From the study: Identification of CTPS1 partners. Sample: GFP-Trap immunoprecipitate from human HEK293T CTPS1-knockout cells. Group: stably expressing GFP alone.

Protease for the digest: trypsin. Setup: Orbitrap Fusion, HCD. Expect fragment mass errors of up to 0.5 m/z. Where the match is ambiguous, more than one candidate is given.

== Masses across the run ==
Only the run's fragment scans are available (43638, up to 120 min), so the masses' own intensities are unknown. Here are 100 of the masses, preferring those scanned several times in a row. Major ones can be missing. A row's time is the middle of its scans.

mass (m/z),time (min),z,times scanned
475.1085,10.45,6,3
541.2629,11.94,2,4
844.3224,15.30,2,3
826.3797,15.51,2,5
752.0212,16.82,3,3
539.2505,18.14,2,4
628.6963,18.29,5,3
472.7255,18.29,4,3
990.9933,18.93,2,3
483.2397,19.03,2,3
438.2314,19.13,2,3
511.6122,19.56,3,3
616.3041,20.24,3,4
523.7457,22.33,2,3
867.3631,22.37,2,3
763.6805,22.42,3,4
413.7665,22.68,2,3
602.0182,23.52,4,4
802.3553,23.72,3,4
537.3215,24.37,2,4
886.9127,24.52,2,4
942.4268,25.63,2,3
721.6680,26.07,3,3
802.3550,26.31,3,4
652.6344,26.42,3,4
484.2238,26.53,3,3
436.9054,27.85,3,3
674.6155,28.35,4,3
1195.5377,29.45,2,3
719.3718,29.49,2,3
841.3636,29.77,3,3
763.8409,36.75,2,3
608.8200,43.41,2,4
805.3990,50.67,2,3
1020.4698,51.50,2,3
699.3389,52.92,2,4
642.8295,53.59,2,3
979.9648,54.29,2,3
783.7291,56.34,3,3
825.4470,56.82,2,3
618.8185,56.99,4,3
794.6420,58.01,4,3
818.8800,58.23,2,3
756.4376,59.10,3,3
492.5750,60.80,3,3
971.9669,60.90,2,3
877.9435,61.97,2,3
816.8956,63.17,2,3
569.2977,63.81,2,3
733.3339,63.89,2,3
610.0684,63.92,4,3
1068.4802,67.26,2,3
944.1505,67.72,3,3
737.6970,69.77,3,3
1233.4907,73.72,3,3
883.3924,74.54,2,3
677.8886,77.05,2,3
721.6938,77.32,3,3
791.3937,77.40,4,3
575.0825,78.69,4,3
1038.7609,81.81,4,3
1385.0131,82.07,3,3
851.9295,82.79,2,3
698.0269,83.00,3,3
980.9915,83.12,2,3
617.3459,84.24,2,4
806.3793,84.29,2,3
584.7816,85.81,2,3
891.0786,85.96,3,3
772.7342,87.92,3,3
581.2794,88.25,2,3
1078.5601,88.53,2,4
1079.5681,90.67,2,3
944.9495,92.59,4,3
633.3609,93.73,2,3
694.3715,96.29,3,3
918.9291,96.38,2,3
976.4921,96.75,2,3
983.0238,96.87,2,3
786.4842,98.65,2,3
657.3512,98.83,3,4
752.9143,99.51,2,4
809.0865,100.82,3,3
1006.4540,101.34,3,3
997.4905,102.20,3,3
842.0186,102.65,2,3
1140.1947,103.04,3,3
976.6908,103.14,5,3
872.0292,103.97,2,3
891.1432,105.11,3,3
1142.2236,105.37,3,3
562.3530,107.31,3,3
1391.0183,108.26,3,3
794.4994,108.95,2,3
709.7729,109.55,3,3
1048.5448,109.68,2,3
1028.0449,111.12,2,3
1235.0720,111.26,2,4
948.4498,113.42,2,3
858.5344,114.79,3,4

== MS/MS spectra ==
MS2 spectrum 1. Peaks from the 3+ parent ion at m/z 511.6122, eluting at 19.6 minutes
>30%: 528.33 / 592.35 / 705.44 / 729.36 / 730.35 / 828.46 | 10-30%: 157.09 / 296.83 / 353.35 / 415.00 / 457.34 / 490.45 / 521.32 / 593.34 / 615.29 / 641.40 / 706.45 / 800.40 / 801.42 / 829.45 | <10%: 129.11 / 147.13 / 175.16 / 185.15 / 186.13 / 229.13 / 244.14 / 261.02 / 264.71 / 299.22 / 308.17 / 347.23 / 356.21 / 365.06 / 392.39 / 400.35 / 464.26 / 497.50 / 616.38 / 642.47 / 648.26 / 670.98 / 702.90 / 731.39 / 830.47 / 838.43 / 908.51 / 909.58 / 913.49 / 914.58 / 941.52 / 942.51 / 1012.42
Annotated peaks:
  147.13 y(1) +K
  521.32 y(4) +AM[+15.9949]R
  592.35 y(5) +A
  296.83 y(5)²⁺
  705.44 y(6) +L
  353.35 y(6)²⁺
  528.33 b(4)
  264.71 b(4)²⁺
  615.29 b(5) +S
  308.17 b(5)²⁺
  729.36 b(6) +N
  828.46 b(7) +V
  415.00 b(7)²⁺
  941.52 b(8) +L
  1012.42 b(9) +A
  356.21 b(6)-H2O²⁺
  593.34 y(5) 13C
  616.38 b(5) 13C
  706.45 y(6) 13C
  730.35 b(6) 13C
  829.45 b(7) 13C
  942.51 b(8) 13C
Best match: REELSNVLAAM[+15.9949]RK
Est. probability: 99%
Protein: Large ribosomal subunit protein eL36 (RPL36, Q9Y3U8)

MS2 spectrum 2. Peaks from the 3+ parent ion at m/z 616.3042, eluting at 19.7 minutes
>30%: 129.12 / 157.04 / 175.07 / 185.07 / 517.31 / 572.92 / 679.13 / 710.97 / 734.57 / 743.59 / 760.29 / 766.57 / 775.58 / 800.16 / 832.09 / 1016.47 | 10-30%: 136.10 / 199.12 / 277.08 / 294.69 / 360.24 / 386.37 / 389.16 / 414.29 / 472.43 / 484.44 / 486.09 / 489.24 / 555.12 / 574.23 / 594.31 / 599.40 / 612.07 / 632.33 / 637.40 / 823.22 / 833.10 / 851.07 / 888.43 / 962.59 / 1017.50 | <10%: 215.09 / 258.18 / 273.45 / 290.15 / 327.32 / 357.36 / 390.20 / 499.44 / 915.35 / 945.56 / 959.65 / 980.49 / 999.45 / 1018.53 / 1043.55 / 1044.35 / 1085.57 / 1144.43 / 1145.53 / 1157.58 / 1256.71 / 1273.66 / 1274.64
Annotated peaks:
  175.07 y(1) +R
  290.15 y(2) +D
  389.16 y(3) +V
  517.31 y(4) +Q
  632.33 y(5) +D
  760.29 y(6) +Q
  1016.47 y(8) +QQ
  1144.43 y(9) +K
  572.92 y(9)²⁺
  1273.66 y(10) +E
  637.40 y(10)²⁺
  710.97 y(11)²⁺ +M[+15.9949]
  775.58 y(12)²⁺ +E
  832.09 y(13)²⁺ +I
  555.12 y(13)³⁺
  185.07 b(2) +AL
  574.23 b(5) +IEM[+15.9949]
  959.65 b(8) +EKQ
  999.45 y(8)-NH3
  599.40 b(10)-H2O²⁺
  157.04 y(1)-H2O or a(2)
  888.43 y(7) or y(14)²⁺
  1017.50 y(8) 13C
  1145.53 y(9) 13C
Best match: ALIEM[+15.9949]EKQQQDQVDR
Est. probability: 99%
Protein: Non-POU domain-containing octamer-binding protein (NONO, Q15233)

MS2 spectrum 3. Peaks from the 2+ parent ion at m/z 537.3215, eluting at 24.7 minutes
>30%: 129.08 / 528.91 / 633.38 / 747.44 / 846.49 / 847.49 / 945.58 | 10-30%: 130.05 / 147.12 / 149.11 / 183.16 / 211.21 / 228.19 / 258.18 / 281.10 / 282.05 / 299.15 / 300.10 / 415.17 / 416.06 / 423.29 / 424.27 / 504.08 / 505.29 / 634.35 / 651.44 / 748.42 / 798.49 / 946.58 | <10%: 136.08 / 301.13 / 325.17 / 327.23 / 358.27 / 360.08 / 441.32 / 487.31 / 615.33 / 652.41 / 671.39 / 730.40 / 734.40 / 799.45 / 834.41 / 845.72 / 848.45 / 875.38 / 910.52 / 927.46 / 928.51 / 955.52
Annotated peaks:
  147.12 y(1) +K
  423.29 y(3) +FE
  633.38 y(5) +PL
  747.44 y(6) +N
  846.49 y(7) +V
  945.58 y(8) +V
  228.19 b(2) +KV
  327.23 b(3) +V
  441.32 b(4) +N
  651.44 b(6) +PL
  798.49 b(7) +F
  927.46 b(8) +E
  129.08 y(1)-H2O
  258.18 y(2)-H2O
  615.33 y(5)-H2O
  730.40 y(6)-NH3
  211.21 b(2)-NH3
  424.27 b(4)-NH3
  910.52 b(8)-NH3
  299.15 a(3)
  634.35 y(5) 13C
  652.41 b(6) 13C
  748.42 y(6) 13C
  799.45 b(7) 13C
  847.49 y(7) 13C
  946.58 y(8) 13C
Best match: KVVNPLFEK
Est. probability: 99%
Protein: Large ribosomal subunit protein eL8 (RPL7A, P62424)

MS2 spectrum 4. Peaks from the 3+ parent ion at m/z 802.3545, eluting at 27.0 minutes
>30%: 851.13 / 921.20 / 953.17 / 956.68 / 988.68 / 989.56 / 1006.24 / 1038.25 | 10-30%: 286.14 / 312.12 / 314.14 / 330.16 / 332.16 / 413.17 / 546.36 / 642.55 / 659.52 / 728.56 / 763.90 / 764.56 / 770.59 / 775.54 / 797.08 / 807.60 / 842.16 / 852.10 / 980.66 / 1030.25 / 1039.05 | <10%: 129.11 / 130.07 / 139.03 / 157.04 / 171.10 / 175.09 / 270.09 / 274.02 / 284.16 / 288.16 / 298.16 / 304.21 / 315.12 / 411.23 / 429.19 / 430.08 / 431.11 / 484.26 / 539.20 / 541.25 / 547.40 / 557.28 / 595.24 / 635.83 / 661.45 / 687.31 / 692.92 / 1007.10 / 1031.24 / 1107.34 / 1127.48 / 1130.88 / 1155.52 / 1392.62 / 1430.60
Annotated peaks:
  175.09 y(1) +R
  539.20 y(5)
  270.09 y(5)²⁺
  851.13 y(15)²⁺
  171.10 b(2) +GL
  286.14 b(3) +D
  546.36 b(5) +IF
  157.04 y(1)-H2O
  332.16 y(3)-NH3
  728.56 b(14)-H2O²⁺
  687.31 b(13)²⁺ or b(7)-NH3
  547.40 b(5) 13C
Best match: GLDIFSAFSSMESTMVYSCSSR
Est. probability: 80%
Competing matches: something unlisted (20%)
Protein: Myopalladin (MYPN, Q86TC9), if the peptide is right

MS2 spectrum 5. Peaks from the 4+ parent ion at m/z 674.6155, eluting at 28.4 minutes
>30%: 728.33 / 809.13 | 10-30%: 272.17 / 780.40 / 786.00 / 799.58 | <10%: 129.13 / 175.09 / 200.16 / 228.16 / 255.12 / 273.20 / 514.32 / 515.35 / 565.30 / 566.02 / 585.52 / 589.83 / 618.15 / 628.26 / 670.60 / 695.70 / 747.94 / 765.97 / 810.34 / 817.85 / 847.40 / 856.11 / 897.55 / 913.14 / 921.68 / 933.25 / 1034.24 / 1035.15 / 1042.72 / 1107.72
Annotated peaks:
  272.17 y(2) +PR
  514.32 y(4) +IE
  786.00 y(21)³⁺
  228.16 b(2) +IN
  628.26 b(17)³⁺
  1034.24 b(19)²⁺ +QG
  728.33 b(20)³⁺ +D
  765.97 b(21)³⁺ +I
  809.13 b(22)³⁺ +E
  255.12 y(2)-NH3
  515.35 y(4) 13C
Best match: INIPPQRGPRPIREAGEQGDIEPR
Est. probability: 90%
Protein: Ras GTPase-activating protein-binding protein 1 (G3BP1, Q13283)

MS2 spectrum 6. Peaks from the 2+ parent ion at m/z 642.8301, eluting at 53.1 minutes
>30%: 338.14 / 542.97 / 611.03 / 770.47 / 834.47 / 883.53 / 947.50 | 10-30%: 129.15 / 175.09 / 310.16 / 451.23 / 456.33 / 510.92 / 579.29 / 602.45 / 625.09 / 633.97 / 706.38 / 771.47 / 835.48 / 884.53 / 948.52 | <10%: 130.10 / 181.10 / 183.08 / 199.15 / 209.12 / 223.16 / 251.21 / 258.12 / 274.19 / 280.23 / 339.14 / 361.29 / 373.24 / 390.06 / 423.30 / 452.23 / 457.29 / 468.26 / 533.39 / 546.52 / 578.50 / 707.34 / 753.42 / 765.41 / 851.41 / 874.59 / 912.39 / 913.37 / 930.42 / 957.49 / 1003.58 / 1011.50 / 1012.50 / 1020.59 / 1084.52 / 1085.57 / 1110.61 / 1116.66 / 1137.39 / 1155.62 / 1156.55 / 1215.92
Annotated peaks:
  175.09 y(1) +R
  274.19 y(2) +V
  373.24 y(3) +V
  706.38 y(5) +WM[+15.9949]
  834.47 y(6) +Q
  947.50 y(7) +L
  1084.52 y(8) +H
  542.97 y(8)²⁺
  1155.62 y(9) +A
  578.50 y(9)²⁺
  338.14 b(3) +[+42.0106]-SAH
  451.23 b(4) +L
  579.29 b(5) +Q
  765.41 b(6) +W
  912.39 b(7) +M[+15.9949]
  1011.50 b(8) +V
  1110.61 b(9) +V
  930.42 y(7)-NH3
  183.08 b(2)-H2O
  310.16 a(3)
  423.30 a(4)
  633.97 p-H2O²⁺
  452.23 b(4) 13C
  707.34 y(5) 13C
  835.48 y(6) 13C
  913.37 b(7) 13C
  948.52 y(7) 13C
  1012.50 b(8) 13C
  1085.57 y(8) 13C
Best match: [+42.0106]-SAHLQWM[+15.9949]VVR
Est. probability: 99%
Protein: Large ribosomal subunit protein eL28 (RPL28, P46779)

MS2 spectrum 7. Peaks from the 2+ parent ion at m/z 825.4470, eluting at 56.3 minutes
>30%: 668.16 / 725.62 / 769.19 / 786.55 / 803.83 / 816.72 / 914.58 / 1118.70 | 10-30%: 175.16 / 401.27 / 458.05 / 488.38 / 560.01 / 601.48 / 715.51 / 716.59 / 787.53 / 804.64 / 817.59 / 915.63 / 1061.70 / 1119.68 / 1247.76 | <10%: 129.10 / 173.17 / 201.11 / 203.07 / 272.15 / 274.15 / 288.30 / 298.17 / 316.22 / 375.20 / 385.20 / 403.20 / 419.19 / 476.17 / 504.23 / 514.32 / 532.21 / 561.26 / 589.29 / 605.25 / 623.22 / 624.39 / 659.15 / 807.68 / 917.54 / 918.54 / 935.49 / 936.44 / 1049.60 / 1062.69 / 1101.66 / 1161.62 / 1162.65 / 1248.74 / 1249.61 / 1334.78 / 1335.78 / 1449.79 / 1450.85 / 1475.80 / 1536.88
Annotated peaks:
  175.16 y(1) +R
  401.27 y(3) +LL
  488.38 y(4) +S
  601.48 y(5) +L
  715.51 y(6) +N
  786.55 y(7) +A
  914.58 y(8) +K
  458.05 y(8)²⁺
  1061.70 y(9) +F
  1118.70 y(10) +G
  560.01 y(10)²⁺
  1247.76 y(11) +E
  624.39 y(11)²⁺
  1334.78 y(12) +S
  668.16 y(12)²⁺
  1449.79 y(13) +D
  725.62 y(13)²⁺
  1536.88 y(14) +S
  769.19 y(14)²⁺
  201.11 b(2) +IS
  316.22 b(3) +D
  403.20 b(4) +S
  532.21 b(5) +E
  589.29 b(6) +G
  935.49 b(9) +FKA
  1049.60 b(10) +N
  1162.65 b(11) +L
  1249.61 b(12) +S
  1475.80 b(14) +LL
  1101.66 y(10)-NH3
  298.17 b(3)-H2O
  385.20 b(4)-H2O
  514.32 b(5)-H2O
  917.54 b(9)-H2O
  173.17 a(2)
  375.20 a(4)
  504.23 a(5)
  561.26 a(6)
  816.72 p-H2O²⁺
  716.59 y(6) 13C
  787.53 y(7) 13C
  915.63 y(8) 13C
  936.44 b(9) 13C
  1062.69 y(9) 13C
  1119.68 y(10) 13C
  1248.74 y(11) 13C
  1335.78 y(12) 13C
  1450.85 y(13) 13C
Best match: ISDSEGFKANLSLLR
Est. probability: 99%
Protein: Splicing factor, proline- and glutamine-rich (SFPQ, P23246)

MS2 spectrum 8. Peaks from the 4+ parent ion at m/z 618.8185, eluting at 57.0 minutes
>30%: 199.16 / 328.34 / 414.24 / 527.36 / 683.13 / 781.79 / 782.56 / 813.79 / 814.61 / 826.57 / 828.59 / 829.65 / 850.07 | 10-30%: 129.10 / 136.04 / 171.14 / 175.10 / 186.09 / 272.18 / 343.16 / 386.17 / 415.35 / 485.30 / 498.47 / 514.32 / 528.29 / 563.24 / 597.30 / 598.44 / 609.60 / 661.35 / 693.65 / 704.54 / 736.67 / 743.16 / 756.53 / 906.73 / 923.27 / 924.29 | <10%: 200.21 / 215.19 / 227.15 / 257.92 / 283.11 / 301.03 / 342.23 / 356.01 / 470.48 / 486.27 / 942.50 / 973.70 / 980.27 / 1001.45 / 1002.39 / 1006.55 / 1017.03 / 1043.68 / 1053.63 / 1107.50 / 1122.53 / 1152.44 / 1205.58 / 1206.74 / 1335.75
Annotated peaks:
  175.10 y(1) +R
  272.18 y(2) +P
  386.17 y(3) +N
  514.32 y(4) +Q
  257.92 y(4)²⁺
  661.35 y(5) +M[+15.9949]
  736.67 y(12)²⁺
  923.27 y(15)²⁺ +EDE
  973.70 y(16)²⁺ +T
  414.24 b(4)
  527.36 b(5) +L
  1001.45 b(9)
  693.65 b(12)²⁺ +VER
  743.16 b(13)²⁺ +V
  850.07 b(15)²⁺ +IT
  906.73 b(16)²⁺ +I
  980.27 b(17)²⁺ +M[+15.9949]
  756.53 y(6)-H2O
  129.10 a(1)
  528.29 b(5) 13C
  1002.39 b(9) 13C
Best match: RAGELTEDEVERVITIM[+15.9949]QNPR
Est. probability: 99%
Protein: Small ribosomal subunit protein uS13 (RPS18, P62269)

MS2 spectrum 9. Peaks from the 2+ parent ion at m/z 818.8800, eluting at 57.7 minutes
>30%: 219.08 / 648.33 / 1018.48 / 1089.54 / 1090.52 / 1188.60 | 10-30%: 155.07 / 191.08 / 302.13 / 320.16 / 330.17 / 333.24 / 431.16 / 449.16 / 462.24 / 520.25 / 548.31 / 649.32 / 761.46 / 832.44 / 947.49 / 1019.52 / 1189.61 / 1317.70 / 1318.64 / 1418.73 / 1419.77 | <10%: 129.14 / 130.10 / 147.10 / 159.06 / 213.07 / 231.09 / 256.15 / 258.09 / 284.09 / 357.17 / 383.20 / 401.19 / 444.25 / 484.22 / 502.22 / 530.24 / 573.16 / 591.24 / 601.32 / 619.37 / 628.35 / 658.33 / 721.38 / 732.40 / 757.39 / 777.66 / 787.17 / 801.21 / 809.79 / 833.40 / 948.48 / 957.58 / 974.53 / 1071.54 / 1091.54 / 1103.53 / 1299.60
Annotated peaks:
  147.10 y(1) +K
  333.24 y(2) +W
  462.24 y(3) +E
  648.33 y(5) +GE
  761.46 y(6) +L
  832.44 y(7) +A
  947.49 y(8) +D
  1018.48 y(9) +A
  1089.54 y(10) +A
  1188.60 y(11) +V
  1317.70 y(12) +E
  1418.73 y(13) +T
  219.08 b(2) +M[+15.9949]A
  320.16 b(3) +T
  449.16 b(4) +E
  548.31 b(5) +V
  619.37 b(6) +A
  129.14 y(1)-H2O
  444.25 y(3)-H2O
  1071.54 y(10)-H2O
  1299.60 y(12)-H2O
  302.13 b(3)-H2O
  431.16 b(4)-H2O
  530.24 b(5)-H2O
  601.32 b(6)-H2O
  191.08 a(2)
  520.25 a(5)
  809.79 p-H2O²⁺
  159.06 imm W
  649.32 y(5) 13C
  833.40 y(7) 13C
  948.48 y(8) 13C
  1019.52 y(9) 13C
  1090.52 y(10) 13C
  1189.61 y(11) 13C
  1318.64 y(12) 13C
  1419.77 y(13) 13C
Best match: M[+15.9949]ATEVAADALGEEWK
Est. probability: 99%
Protein: Small ribosomal subunit protein eS6 (RPS6, P62753)

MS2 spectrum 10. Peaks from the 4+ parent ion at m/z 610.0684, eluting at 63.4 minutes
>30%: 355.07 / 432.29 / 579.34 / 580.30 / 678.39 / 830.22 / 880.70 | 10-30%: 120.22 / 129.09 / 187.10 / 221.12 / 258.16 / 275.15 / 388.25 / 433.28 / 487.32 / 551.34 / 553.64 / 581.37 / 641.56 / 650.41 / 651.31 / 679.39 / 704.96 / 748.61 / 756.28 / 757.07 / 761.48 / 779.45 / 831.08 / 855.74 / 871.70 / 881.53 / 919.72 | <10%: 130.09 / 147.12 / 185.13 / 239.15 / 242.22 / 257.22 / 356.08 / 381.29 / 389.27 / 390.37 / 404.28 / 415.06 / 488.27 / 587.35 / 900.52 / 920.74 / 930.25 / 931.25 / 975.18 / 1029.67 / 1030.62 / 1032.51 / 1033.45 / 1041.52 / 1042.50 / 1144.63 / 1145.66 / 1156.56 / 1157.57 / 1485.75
Annotated peaks:
  147.12 y(1) +K
  275.15 y(2) +Q
  388.25 y(3) +I
  487.32 y(4) +V
  1029.67 y(9)
  1144.63 y(10) +D
  641.56 y(11)²⁺ +H
  756.28 y(13)²⁺ +DD
  830.22 y(14)²⁺ +F
  553.64 y(14)³⁺
  880.70 y(15)²⁺ +T
  587.35 y(15)³⁺
  930.25 y(16)²⁺ +V
  432.29 b(4)
  579.34 b(5) +F
  678.39 b(6) +V
  779.45 b(7) +T
  390.37 b(7)²⁺
  1041.52 b(9) +FD
  1156.56 b(10) +D
  704.96 b(12)²⁺ +HD
  748.61 b(13)²⁺ +S
  855.74 b(15)²⁺ +VD
  919.72 b(16)²⁺ +K
  257.22 y(2)-H2O
  258.16 y(2)-NH3
  871.70 y(15)-H2O²⁺
  404.28 a(4)
  551.34 a(5)
  650.41 a(6)
  129.09 a(1) or y(1)-H2O
  761.48 b(7)-H2O or y(20)³⁺
  120.22 imm F
  389.27 y(3) 13C
  433.28 b(4) 13C
  488.27 y(4) 13C
  580.30 b(5) 13C
  679.39 b(6) 13C
  1030.62 y(9) 13C
  1157.57 b(10) 13C
Best match: RGFAFVTFDDHDSVDKIVIQK
Est. probability: 99%
Protein: Heterogeneous nuclear ribonucleoprotein A1 (HNRNPA1, P09651) (or a close relative)

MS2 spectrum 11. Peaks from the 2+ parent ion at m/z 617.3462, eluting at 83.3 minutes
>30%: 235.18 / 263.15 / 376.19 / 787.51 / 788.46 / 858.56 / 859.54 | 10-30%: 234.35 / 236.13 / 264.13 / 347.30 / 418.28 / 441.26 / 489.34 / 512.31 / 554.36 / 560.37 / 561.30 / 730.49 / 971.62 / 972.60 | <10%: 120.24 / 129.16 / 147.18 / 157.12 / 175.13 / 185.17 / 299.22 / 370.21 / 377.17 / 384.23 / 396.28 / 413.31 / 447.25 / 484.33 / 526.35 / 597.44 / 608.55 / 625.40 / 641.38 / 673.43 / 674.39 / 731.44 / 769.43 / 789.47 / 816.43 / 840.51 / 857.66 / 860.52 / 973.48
Annotated peaks:
  147.18 y(1) +K
  234.35 y(2) +S
  347.30 y(3) +I
  418.28 y(4) +A
  489.34 y(5) +A
  560.37 y(6) +A
  673.43 y(7) +I
  730.49 y(8) +G
  787.51 y(9) +G
  858.56 y(10) +A
  971.62 y(11) +L
  263.15 b(2) +DF
  376.19 b(3) +L
  447.25 b(4) +A
  561.30 b(6) +GG
  674.39 b(7) +I
  816.43 b(9) +AA
  129.16 y(1)-H2O
  769.43 y(9)-H2O
  840.51 y(10)-H2O
  235.18 a(2)
  608.55 p-H2O²⁺
  120.24 imm F
  377.17 b(3) 13C
  731.44 y(8) 13C
  788.46 y(9) 13C
  859.54 y(10) 13C
  972.60 y(11) 13C
Best match: DFLAGGIAAAISK
Est. probability: 99%
Protein: ADP/ATP translocase 3 (SLC25A6, P12236)

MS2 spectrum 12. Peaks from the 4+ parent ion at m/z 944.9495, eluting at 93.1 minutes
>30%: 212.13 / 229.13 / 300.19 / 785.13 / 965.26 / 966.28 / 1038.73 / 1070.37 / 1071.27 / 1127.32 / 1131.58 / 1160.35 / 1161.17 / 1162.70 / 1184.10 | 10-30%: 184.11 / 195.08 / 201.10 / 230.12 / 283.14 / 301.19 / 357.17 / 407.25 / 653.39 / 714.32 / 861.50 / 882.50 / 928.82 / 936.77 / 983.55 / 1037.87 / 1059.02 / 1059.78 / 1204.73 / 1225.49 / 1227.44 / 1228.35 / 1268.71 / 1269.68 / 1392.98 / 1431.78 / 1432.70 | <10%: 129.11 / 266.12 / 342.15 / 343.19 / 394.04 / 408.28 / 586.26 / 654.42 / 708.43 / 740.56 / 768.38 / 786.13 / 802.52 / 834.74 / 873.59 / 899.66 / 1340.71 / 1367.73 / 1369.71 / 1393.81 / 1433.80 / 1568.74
Annotated peaks:
  407.25 y(3) +M[+15.9949]LK
  653.39 y(5) +FV
  768.38 y(6) +D
  882.50 y(7) +N
  983.55 y(8) +T
  1268.71 y(11) +GEV
  1431.78 y(12) +Y
  1568.74 y(13) +H
  785.13 y(13)²⁺
  834.74 y(14)²⁺ +V
  936.77 y(16)²⁺ +GF
  965.26 y(17)²⁺ +G
  1070.37 y(19)²⁺ +PL
  1127.32 y(20)²⁺ +N
  1227.44 y(22)²⁺ +SI
  861.50 y(23)³⁺ +K
  928.82 y(25)³⁺ +SD
  1059.02 y(28)³⁺ +YDL
  1160.35 y(31)³⁺ +STD
  229.13 b(2) +NN
  300.19 b(3) +A
  129.11 y(1)-H2O
  212.13 b(2)-NH3
  283.14 b(3)-NH3
  586.26 b(6)-NH3
  201.10 a(2)
  654.42 y(5) 13C
  1269.68 y(11) 13C
Best match: NNASTDYDLSDKSINPLGGFVHYGEVTNDFVM[+15.9949]LK
Est. probability: 99%
Protein: Large ribosomal subunit protein uL3 (RPL3, P39023)

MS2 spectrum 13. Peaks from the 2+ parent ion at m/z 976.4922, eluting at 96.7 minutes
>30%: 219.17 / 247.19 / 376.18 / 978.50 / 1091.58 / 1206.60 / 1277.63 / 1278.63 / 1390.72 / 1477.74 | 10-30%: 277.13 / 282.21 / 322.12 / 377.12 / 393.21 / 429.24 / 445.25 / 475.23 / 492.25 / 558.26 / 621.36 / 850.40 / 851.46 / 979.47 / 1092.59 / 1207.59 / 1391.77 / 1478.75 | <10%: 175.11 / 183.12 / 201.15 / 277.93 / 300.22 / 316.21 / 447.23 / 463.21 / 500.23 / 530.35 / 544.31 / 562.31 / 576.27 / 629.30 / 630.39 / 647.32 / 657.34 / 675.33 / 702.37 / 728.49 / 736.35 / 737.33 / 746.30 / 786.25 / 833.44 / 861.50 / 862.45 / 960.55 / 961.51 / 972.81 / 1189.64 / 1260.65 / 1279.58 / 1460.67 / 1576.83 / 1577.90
Annotated peaks:
  175.11 y(1) +R
  322.12 y(2) +F
  393.21 y(3) +A
  492.25 y(4) +V
  621.36 y(5) +E
  736.35 y(6) +D
  850.40 y(7) +N
  978.50 y(8) +Q
  1091.58 y(9) +L
  1206.60 y(10) +D
  1277.63 y(11) +A
  1390.72 y(12) +L
  1477.74 y(13) +S
  1576.83 y(14) +V
  247.19 b(2) +VF
  376.18 b(3) +E
  475.23 b(4) +V
  562.31 b(5) +S
  675.33 b(6) +L
  746.30 b(7) +A
  861.50 b(8) +D
  1460.67 b(13)
  960.55 y(8)-H2O
  1189.64 y(10)-NH3
  1260.65 y(11)-NH3
  544.31 b(5)-H2O
  657.34 b(6)-H2O
  728.49 b(7)-H2O
  219.17 a(2)
  447.23 a(4)
  647.32 a(6)
  377.12 b(3) 13C
  737.33 y(6) 13C
  851.46 y(7) 13C
  979.47 y(8) 13C
  1092.59 y(9) 13C
  1207.59 y(10) 13C
  1278.63 y(11) 13C
  1391.77 y(12) 13C
  1478.75 y(13) 13C
  1577.90 y(14) 13C
Best match: VFEVSLADLQNDEVAFR
Est. probability: 99%
Protein: Small ribosomal subunit protein eS1 (RPS3A, P61247)

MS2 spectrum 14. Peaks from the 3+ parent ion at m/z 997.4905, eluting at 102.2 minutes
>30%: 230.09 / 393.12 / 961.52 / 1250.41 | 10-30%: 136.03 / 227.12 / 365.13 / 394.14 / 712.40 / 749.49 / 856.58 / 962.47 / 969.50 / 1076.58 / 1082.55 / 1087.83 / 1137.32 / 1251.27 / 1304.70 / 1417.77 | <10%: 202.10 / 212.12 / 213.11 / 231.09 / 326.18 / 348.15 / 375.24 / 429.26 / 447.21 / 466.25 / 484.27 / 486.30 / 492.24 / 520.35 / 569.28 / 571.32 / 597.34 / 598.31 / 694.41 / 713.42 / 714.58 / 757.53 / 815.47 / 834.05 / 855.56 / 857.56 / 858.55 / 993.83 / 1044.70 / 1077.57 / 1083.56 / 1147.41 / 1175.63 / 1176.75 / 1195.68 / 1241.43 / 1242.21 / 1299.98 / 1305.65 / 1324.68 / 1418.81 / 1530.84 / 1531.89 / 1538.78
Annotated peaks:
  520.35 y(4)
  749.49 y(6) +TK
  961.52 y(8) +PD
  1076.58 y(9) +D
  1175.63 y(10) +V
  1304.70 y(11) +E
  1417.77 y(12) +I
  1530.84 y(13) +I
  1087.83 y(19)²⁺
  1137.32 y(20)²⁺ +V
  1250.41 y(22)²⁺ +PE
  834.05 y(22)³⁺
  1299.98 y(23)²⁺ +V
  230.09 b(2) +DN
  393.12 b(3) +Y
  492.24 b(4) +V
  1241.43 y(22)-H2O²⁺
  212.12 b(2)-H2O
  213.11 b(2)-NH3
  571.32 b(5)-H2O
  202.10 a(2)
  365.13 a(3)
  136.03 imm Y
  394.14 b(3) 13C
  962.47 y(8) 13C
  1077.57 y(9) 13C
  1176.75 y(10) 13C
  1305.65 y(11) 13C
  1418.81 y(12) 13C
  1531.89 y(13) 13C
Best match: DNYVPEVSALDQEIIEVDPDTKEMLK
Est. probability: 99%
Protein: Small ribosomal subunit protein eS17 (RPS17, P08708)

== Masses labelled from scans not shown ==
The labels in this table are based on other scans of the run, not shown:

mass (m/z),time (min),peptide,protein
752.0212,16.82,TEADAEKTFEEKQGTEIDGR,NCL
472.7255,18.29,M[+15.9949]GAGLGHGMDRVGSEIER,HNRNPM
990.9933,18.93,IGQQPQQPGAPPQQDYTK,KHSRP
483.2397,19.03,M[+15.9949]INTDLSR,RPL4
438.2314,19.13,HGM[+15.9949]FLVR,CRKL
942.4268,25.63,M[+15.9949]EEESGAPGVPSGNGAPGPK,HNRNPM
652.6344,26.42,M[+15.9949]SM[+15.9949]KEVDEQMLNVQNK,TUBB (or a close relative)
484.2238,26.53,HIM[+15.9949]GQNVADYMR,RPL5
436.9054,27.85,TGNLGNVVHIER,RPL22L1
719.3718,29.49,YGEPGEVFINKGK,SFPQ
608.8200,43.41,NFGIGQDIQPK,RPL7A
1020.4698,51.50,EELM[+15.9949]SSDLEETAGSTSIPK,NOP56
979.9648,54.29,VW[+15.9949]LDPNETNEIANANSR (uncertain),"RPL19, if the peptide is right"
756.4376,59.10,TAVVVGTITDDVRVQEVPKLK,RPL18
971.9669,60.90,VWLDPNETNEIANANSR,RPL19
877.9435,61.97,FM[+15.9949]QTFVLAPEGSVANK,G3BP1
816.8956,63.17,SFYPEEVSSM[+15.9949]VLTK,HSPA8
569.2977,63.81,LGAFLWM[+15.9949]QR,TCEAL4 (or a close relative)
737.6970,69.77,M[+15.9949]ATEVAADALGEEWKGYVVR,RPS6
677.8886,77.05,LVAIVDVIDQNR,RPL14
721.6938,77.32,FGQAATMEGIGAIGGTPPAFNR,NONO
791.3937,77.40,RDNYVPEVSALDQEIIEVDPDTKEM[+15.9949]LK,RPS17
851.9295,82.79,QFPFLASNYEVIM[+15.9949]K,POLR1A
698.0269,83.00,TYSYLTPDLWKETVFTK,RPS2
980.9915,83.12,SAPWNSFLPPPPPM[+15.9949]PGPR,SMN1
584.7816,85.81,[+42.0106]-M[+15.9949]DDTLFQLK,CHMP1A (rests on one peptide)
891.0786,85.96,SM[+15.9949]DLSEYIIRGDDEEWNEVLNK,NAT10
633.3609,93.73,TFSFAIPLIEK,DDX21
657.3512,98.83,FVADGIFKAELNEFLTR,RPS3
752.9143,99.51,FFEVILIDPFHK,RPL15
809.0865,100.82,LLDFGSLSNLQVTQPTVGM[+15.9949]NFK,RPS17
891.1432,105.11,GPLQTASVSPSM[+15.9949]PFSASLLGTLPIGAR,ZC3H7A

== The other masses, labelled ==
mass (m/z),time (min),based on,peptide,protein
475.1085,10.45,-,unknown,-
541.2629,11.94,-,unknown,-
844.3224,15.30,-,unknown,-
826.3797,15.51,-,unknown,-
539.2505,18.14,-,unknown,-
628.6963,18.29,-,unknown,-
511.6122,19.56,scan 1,REELSNVLAAM[+15.9949]RK,RPL36
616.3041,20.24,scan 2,ALIEM[+15.9949]EKQQQDQVDR,NONO
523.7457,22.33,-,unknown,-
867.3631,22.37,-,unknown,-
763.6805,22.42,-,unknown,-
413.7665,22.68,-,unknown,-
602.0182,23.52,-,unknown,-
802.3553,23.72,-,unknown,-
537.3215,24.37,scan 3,KVVNPLFEK,RPL7A
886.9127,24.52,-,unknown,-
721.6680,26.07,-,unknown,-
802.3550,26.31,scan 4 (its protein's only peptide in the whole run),GLDIFSAFSSMESTMVYSCSSR (uncertain),"MYPN, if the peptide is right (rests on one peptide)"
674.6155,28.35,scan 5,INIPPQRGPRPIREAGEQGDIEPR,G3BP1
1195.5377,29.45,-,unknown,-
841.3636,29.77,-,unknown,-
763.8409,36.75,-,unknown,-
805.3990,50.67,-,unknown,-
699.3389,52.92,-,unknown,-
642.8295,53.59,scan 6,[+42.0106]-SAHLQWM[+15.9949]VVR,RPL28
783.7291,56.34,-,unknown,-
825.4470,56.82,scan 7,ISDSEGFKANLSLLR,SFPQ
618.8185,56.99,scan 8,RAGELTEDEVERVITIM[+15.9949]QNPR,RPS18
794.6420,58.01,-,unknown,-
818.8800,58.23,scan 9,M[+15.9949]ATEVAADALGEEWK,RPS6
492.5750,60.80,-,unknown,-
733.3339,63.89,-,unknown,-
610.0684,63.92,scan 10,RGFAFVTFDDHDSVDKIVIQK,HNRNPA1 (or a close relative)
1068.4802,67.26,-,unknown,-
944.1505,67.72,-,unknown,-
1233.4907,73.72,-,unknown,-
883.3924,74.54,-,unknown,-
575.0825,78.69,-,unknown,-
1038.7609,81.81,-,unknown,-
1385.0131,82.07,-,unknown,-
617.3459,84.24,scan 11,DFLAGGIAAAISK,SLC25A6
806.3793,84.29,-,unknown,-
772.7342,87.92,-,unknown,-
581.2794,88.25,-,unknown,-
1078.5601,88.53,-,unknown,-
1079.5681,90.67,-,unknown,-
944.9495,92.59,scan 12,NNASTDYDLSDKSINPLGGFVHYGEVTNDFVM[+15.9949]LK,RPL3
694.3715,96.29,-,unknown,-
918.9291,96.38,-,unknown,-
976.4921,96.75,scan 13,VFEVSLADLQNDEVAFR,RPS3A
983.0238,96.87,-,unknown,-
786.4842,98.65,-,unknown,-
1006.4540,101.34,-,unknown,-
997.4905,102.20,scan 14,DNYVPEVSALDQEIIEVDPDTKEMLK,RPS17
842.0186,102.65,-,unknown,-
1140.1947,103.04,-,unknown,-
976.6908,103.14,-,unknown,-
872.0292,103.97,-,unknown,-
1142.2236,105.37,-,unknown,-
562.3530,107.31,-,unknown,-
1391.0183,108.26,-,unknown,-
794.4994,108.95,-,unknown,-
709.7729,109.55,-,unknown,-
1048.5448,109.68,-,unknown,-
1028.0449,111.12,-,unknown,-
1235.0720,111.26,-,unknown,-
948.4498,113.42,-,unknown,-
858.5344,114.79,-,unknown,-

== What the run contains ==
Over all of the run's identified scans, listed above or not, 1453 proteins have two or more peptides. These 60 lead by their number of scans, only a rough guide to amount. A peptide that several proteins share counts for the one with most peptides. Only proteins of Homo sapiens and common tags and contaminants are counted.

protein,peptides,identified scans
"Non-POU domain-containing octamer-binding protein (NONO, Q15233)",38,318
"Proliferation marker protein Ki-67 (MKI67, P46013)",126,234
"Splicing factor, proline- and glutamine-rich (SFPQ, P23246)",48,206
"Heterogeneous nuclear ribonucleoprotein M (HNRNPM, P52272)",29,193
"Nucleolin (NCL, P19338)",40,116
"DNA topoisomerase 2-alpha (TOP2A, P11388)",53,114
"Tubulin beta chain (TUBB, P07437)",26,109
"Nucleophosmin (NPM1, P06748)",12,107
"Poly [ADP-ribose] polymerase 1 (PARP1, P09874)",41,106
"Heat shock cognate 71 kDa protein (HSPA8, P11142)",37,93
"Crk-like protein (CRKL, P46109)",30,90
"Probable ATP-dependent RNA helicase DDX5 (DDX5, P17844)",37,86
"Keratin, type I cytoskeletal 9 (KRT9, P35527), a common contaminant",26,83
"Fatty acid synthase (FASN, P49327)",57,81
"Large ribosomal subunit protein uL3 (RPL3, P39023)",16,78
"Nucleolar RNA helicase 2 (DDX21, Q9NR30)",37,71
"Keratin, type II cytoskeletal 1 (KRT1, P04264), a common contaminant",29,68
"Ras GTPase-activating protein-binding protein 1 (G3BP1, Q13283)",23,67
"Heterogeneous nuclear ribonucleoproteins A2/B1 (HNRNPA2B1, P22626)",23,67
"Polyadenylate-binding protein 1 (PABPC1, P11940)",30,65
"Large ribosomal subunit protein uL4 (RPL4, P36578)",26,65
"Small ribosomal subunit protein uS3 (RPS3, P23396)",22,64
"ATP-dependent RNA helicase A (DHX9, Q08211)",33,63
"Far upstream element-binding protein 2 (KHSRP, Q92945)",27,63
"Large ribosomal subunit protein uL18 (RPL5, P46777)",9,58
"Desmoplakin (DSP, P15924)",43,57
"Small ribosomal subunit protein eS17 (RPS17, P08708)",8,56
"Nucleolar protein 56 (NOP56, O00567)",21,55
"Poly(rC)-binding protein 1 (PCBP1, Q15365)",12,54
"DNA topoisomerase 2-beta (TOP2B, Q02880)",35,52
"Large ribosomal subunit protein eL21 (RPL21, P46778)",10,52
"Heat shock 70 kDa protein 1A (HSPA1A, P0DMV8)",28,51
"Small ribosomal subunit protein eS1 (RPS3A, P61247)",14,51
"DNA topoisomerase 1 (TOP1, P11387)",29,49
"Small ribosomal subunit protein eS7 (RPS7, P62081)",13,49
"DNA-dependent protein kinase catalytic subunit (PRKDC, P78527)",39,48
"28S rRNA (cytosine(4447)-C(5))-methyltransferase (NOP2, P46087)",28,48
"La-related protein 1 (LARP1, Q6PKG0)",30,46
"60 kDa heat shock protein, mitochondrial (HSPD1, P10809)",23,46
"Keratin, type I cytoskeletal 10 (KRT10, P13645), a common contaminant",21,46
"Heterogeneous nuclear ribonucleoprotein K (HNRNPK, P61978)",20,46
"Large ribosomal subunit protein uL23 (RPL23A, P62750)",13,45
"Insulin-like growth factor 2 mRNA-binding protein 1 (IGF2BP1, Q9NZI8)",23,44
"DNA-directed RNA polymerase I subunit RPA1 (POLR1A, O95602)",30,43
"Probable ATP-dependent RNA helicase DDX17 (DDX17, Q92841)",26,43
"Caprin-1 (CAPRIN1, Q14444)",18,43
"FMR1-interacting protein NUFIP2 (NUFIP2, Q7Z417)",25,42
"Ribosomal RNA processing protein 1 homolog B (RRP1B, Q14684)",21,42
"Elongation factor 1-alpha 1 (EEF1A1, P68104) (or a close relative)",16,42
"Phenylalanine--tRNA ligase alpha subunit (FARSA, Q9Y285)",21,41
"Small ribosomal subunit protein eS6 (RPS6, P62753)",15,41
"Large ribosomal subunit protein uL30 (RPL7, P18124)",18,40
"Large ribosomal subunit protein eL13 (RPL13, P26373)",13,40
"Mediator of DNA damage checkpoint protein 1 (MDC1, Q14676)",32,39
"rRNA 2'-O-methyltransferase fibrillarin (FBL, P22087)",18,39
"Large ribosomal subunit protein eL18 (RPL18, Q07020)",9,39
"RNA-binding protein FXR1 (FXR1, P51114)",25,38
"DNA ligase 3 (LIG3, P49916)",25,38
"Heterogeneous nuclear ribonucleoprotein H (HNRNPH1, P31943)",18,38
"Large ribosomal subunit protein uL1 (RPL10A, P62906)",15,38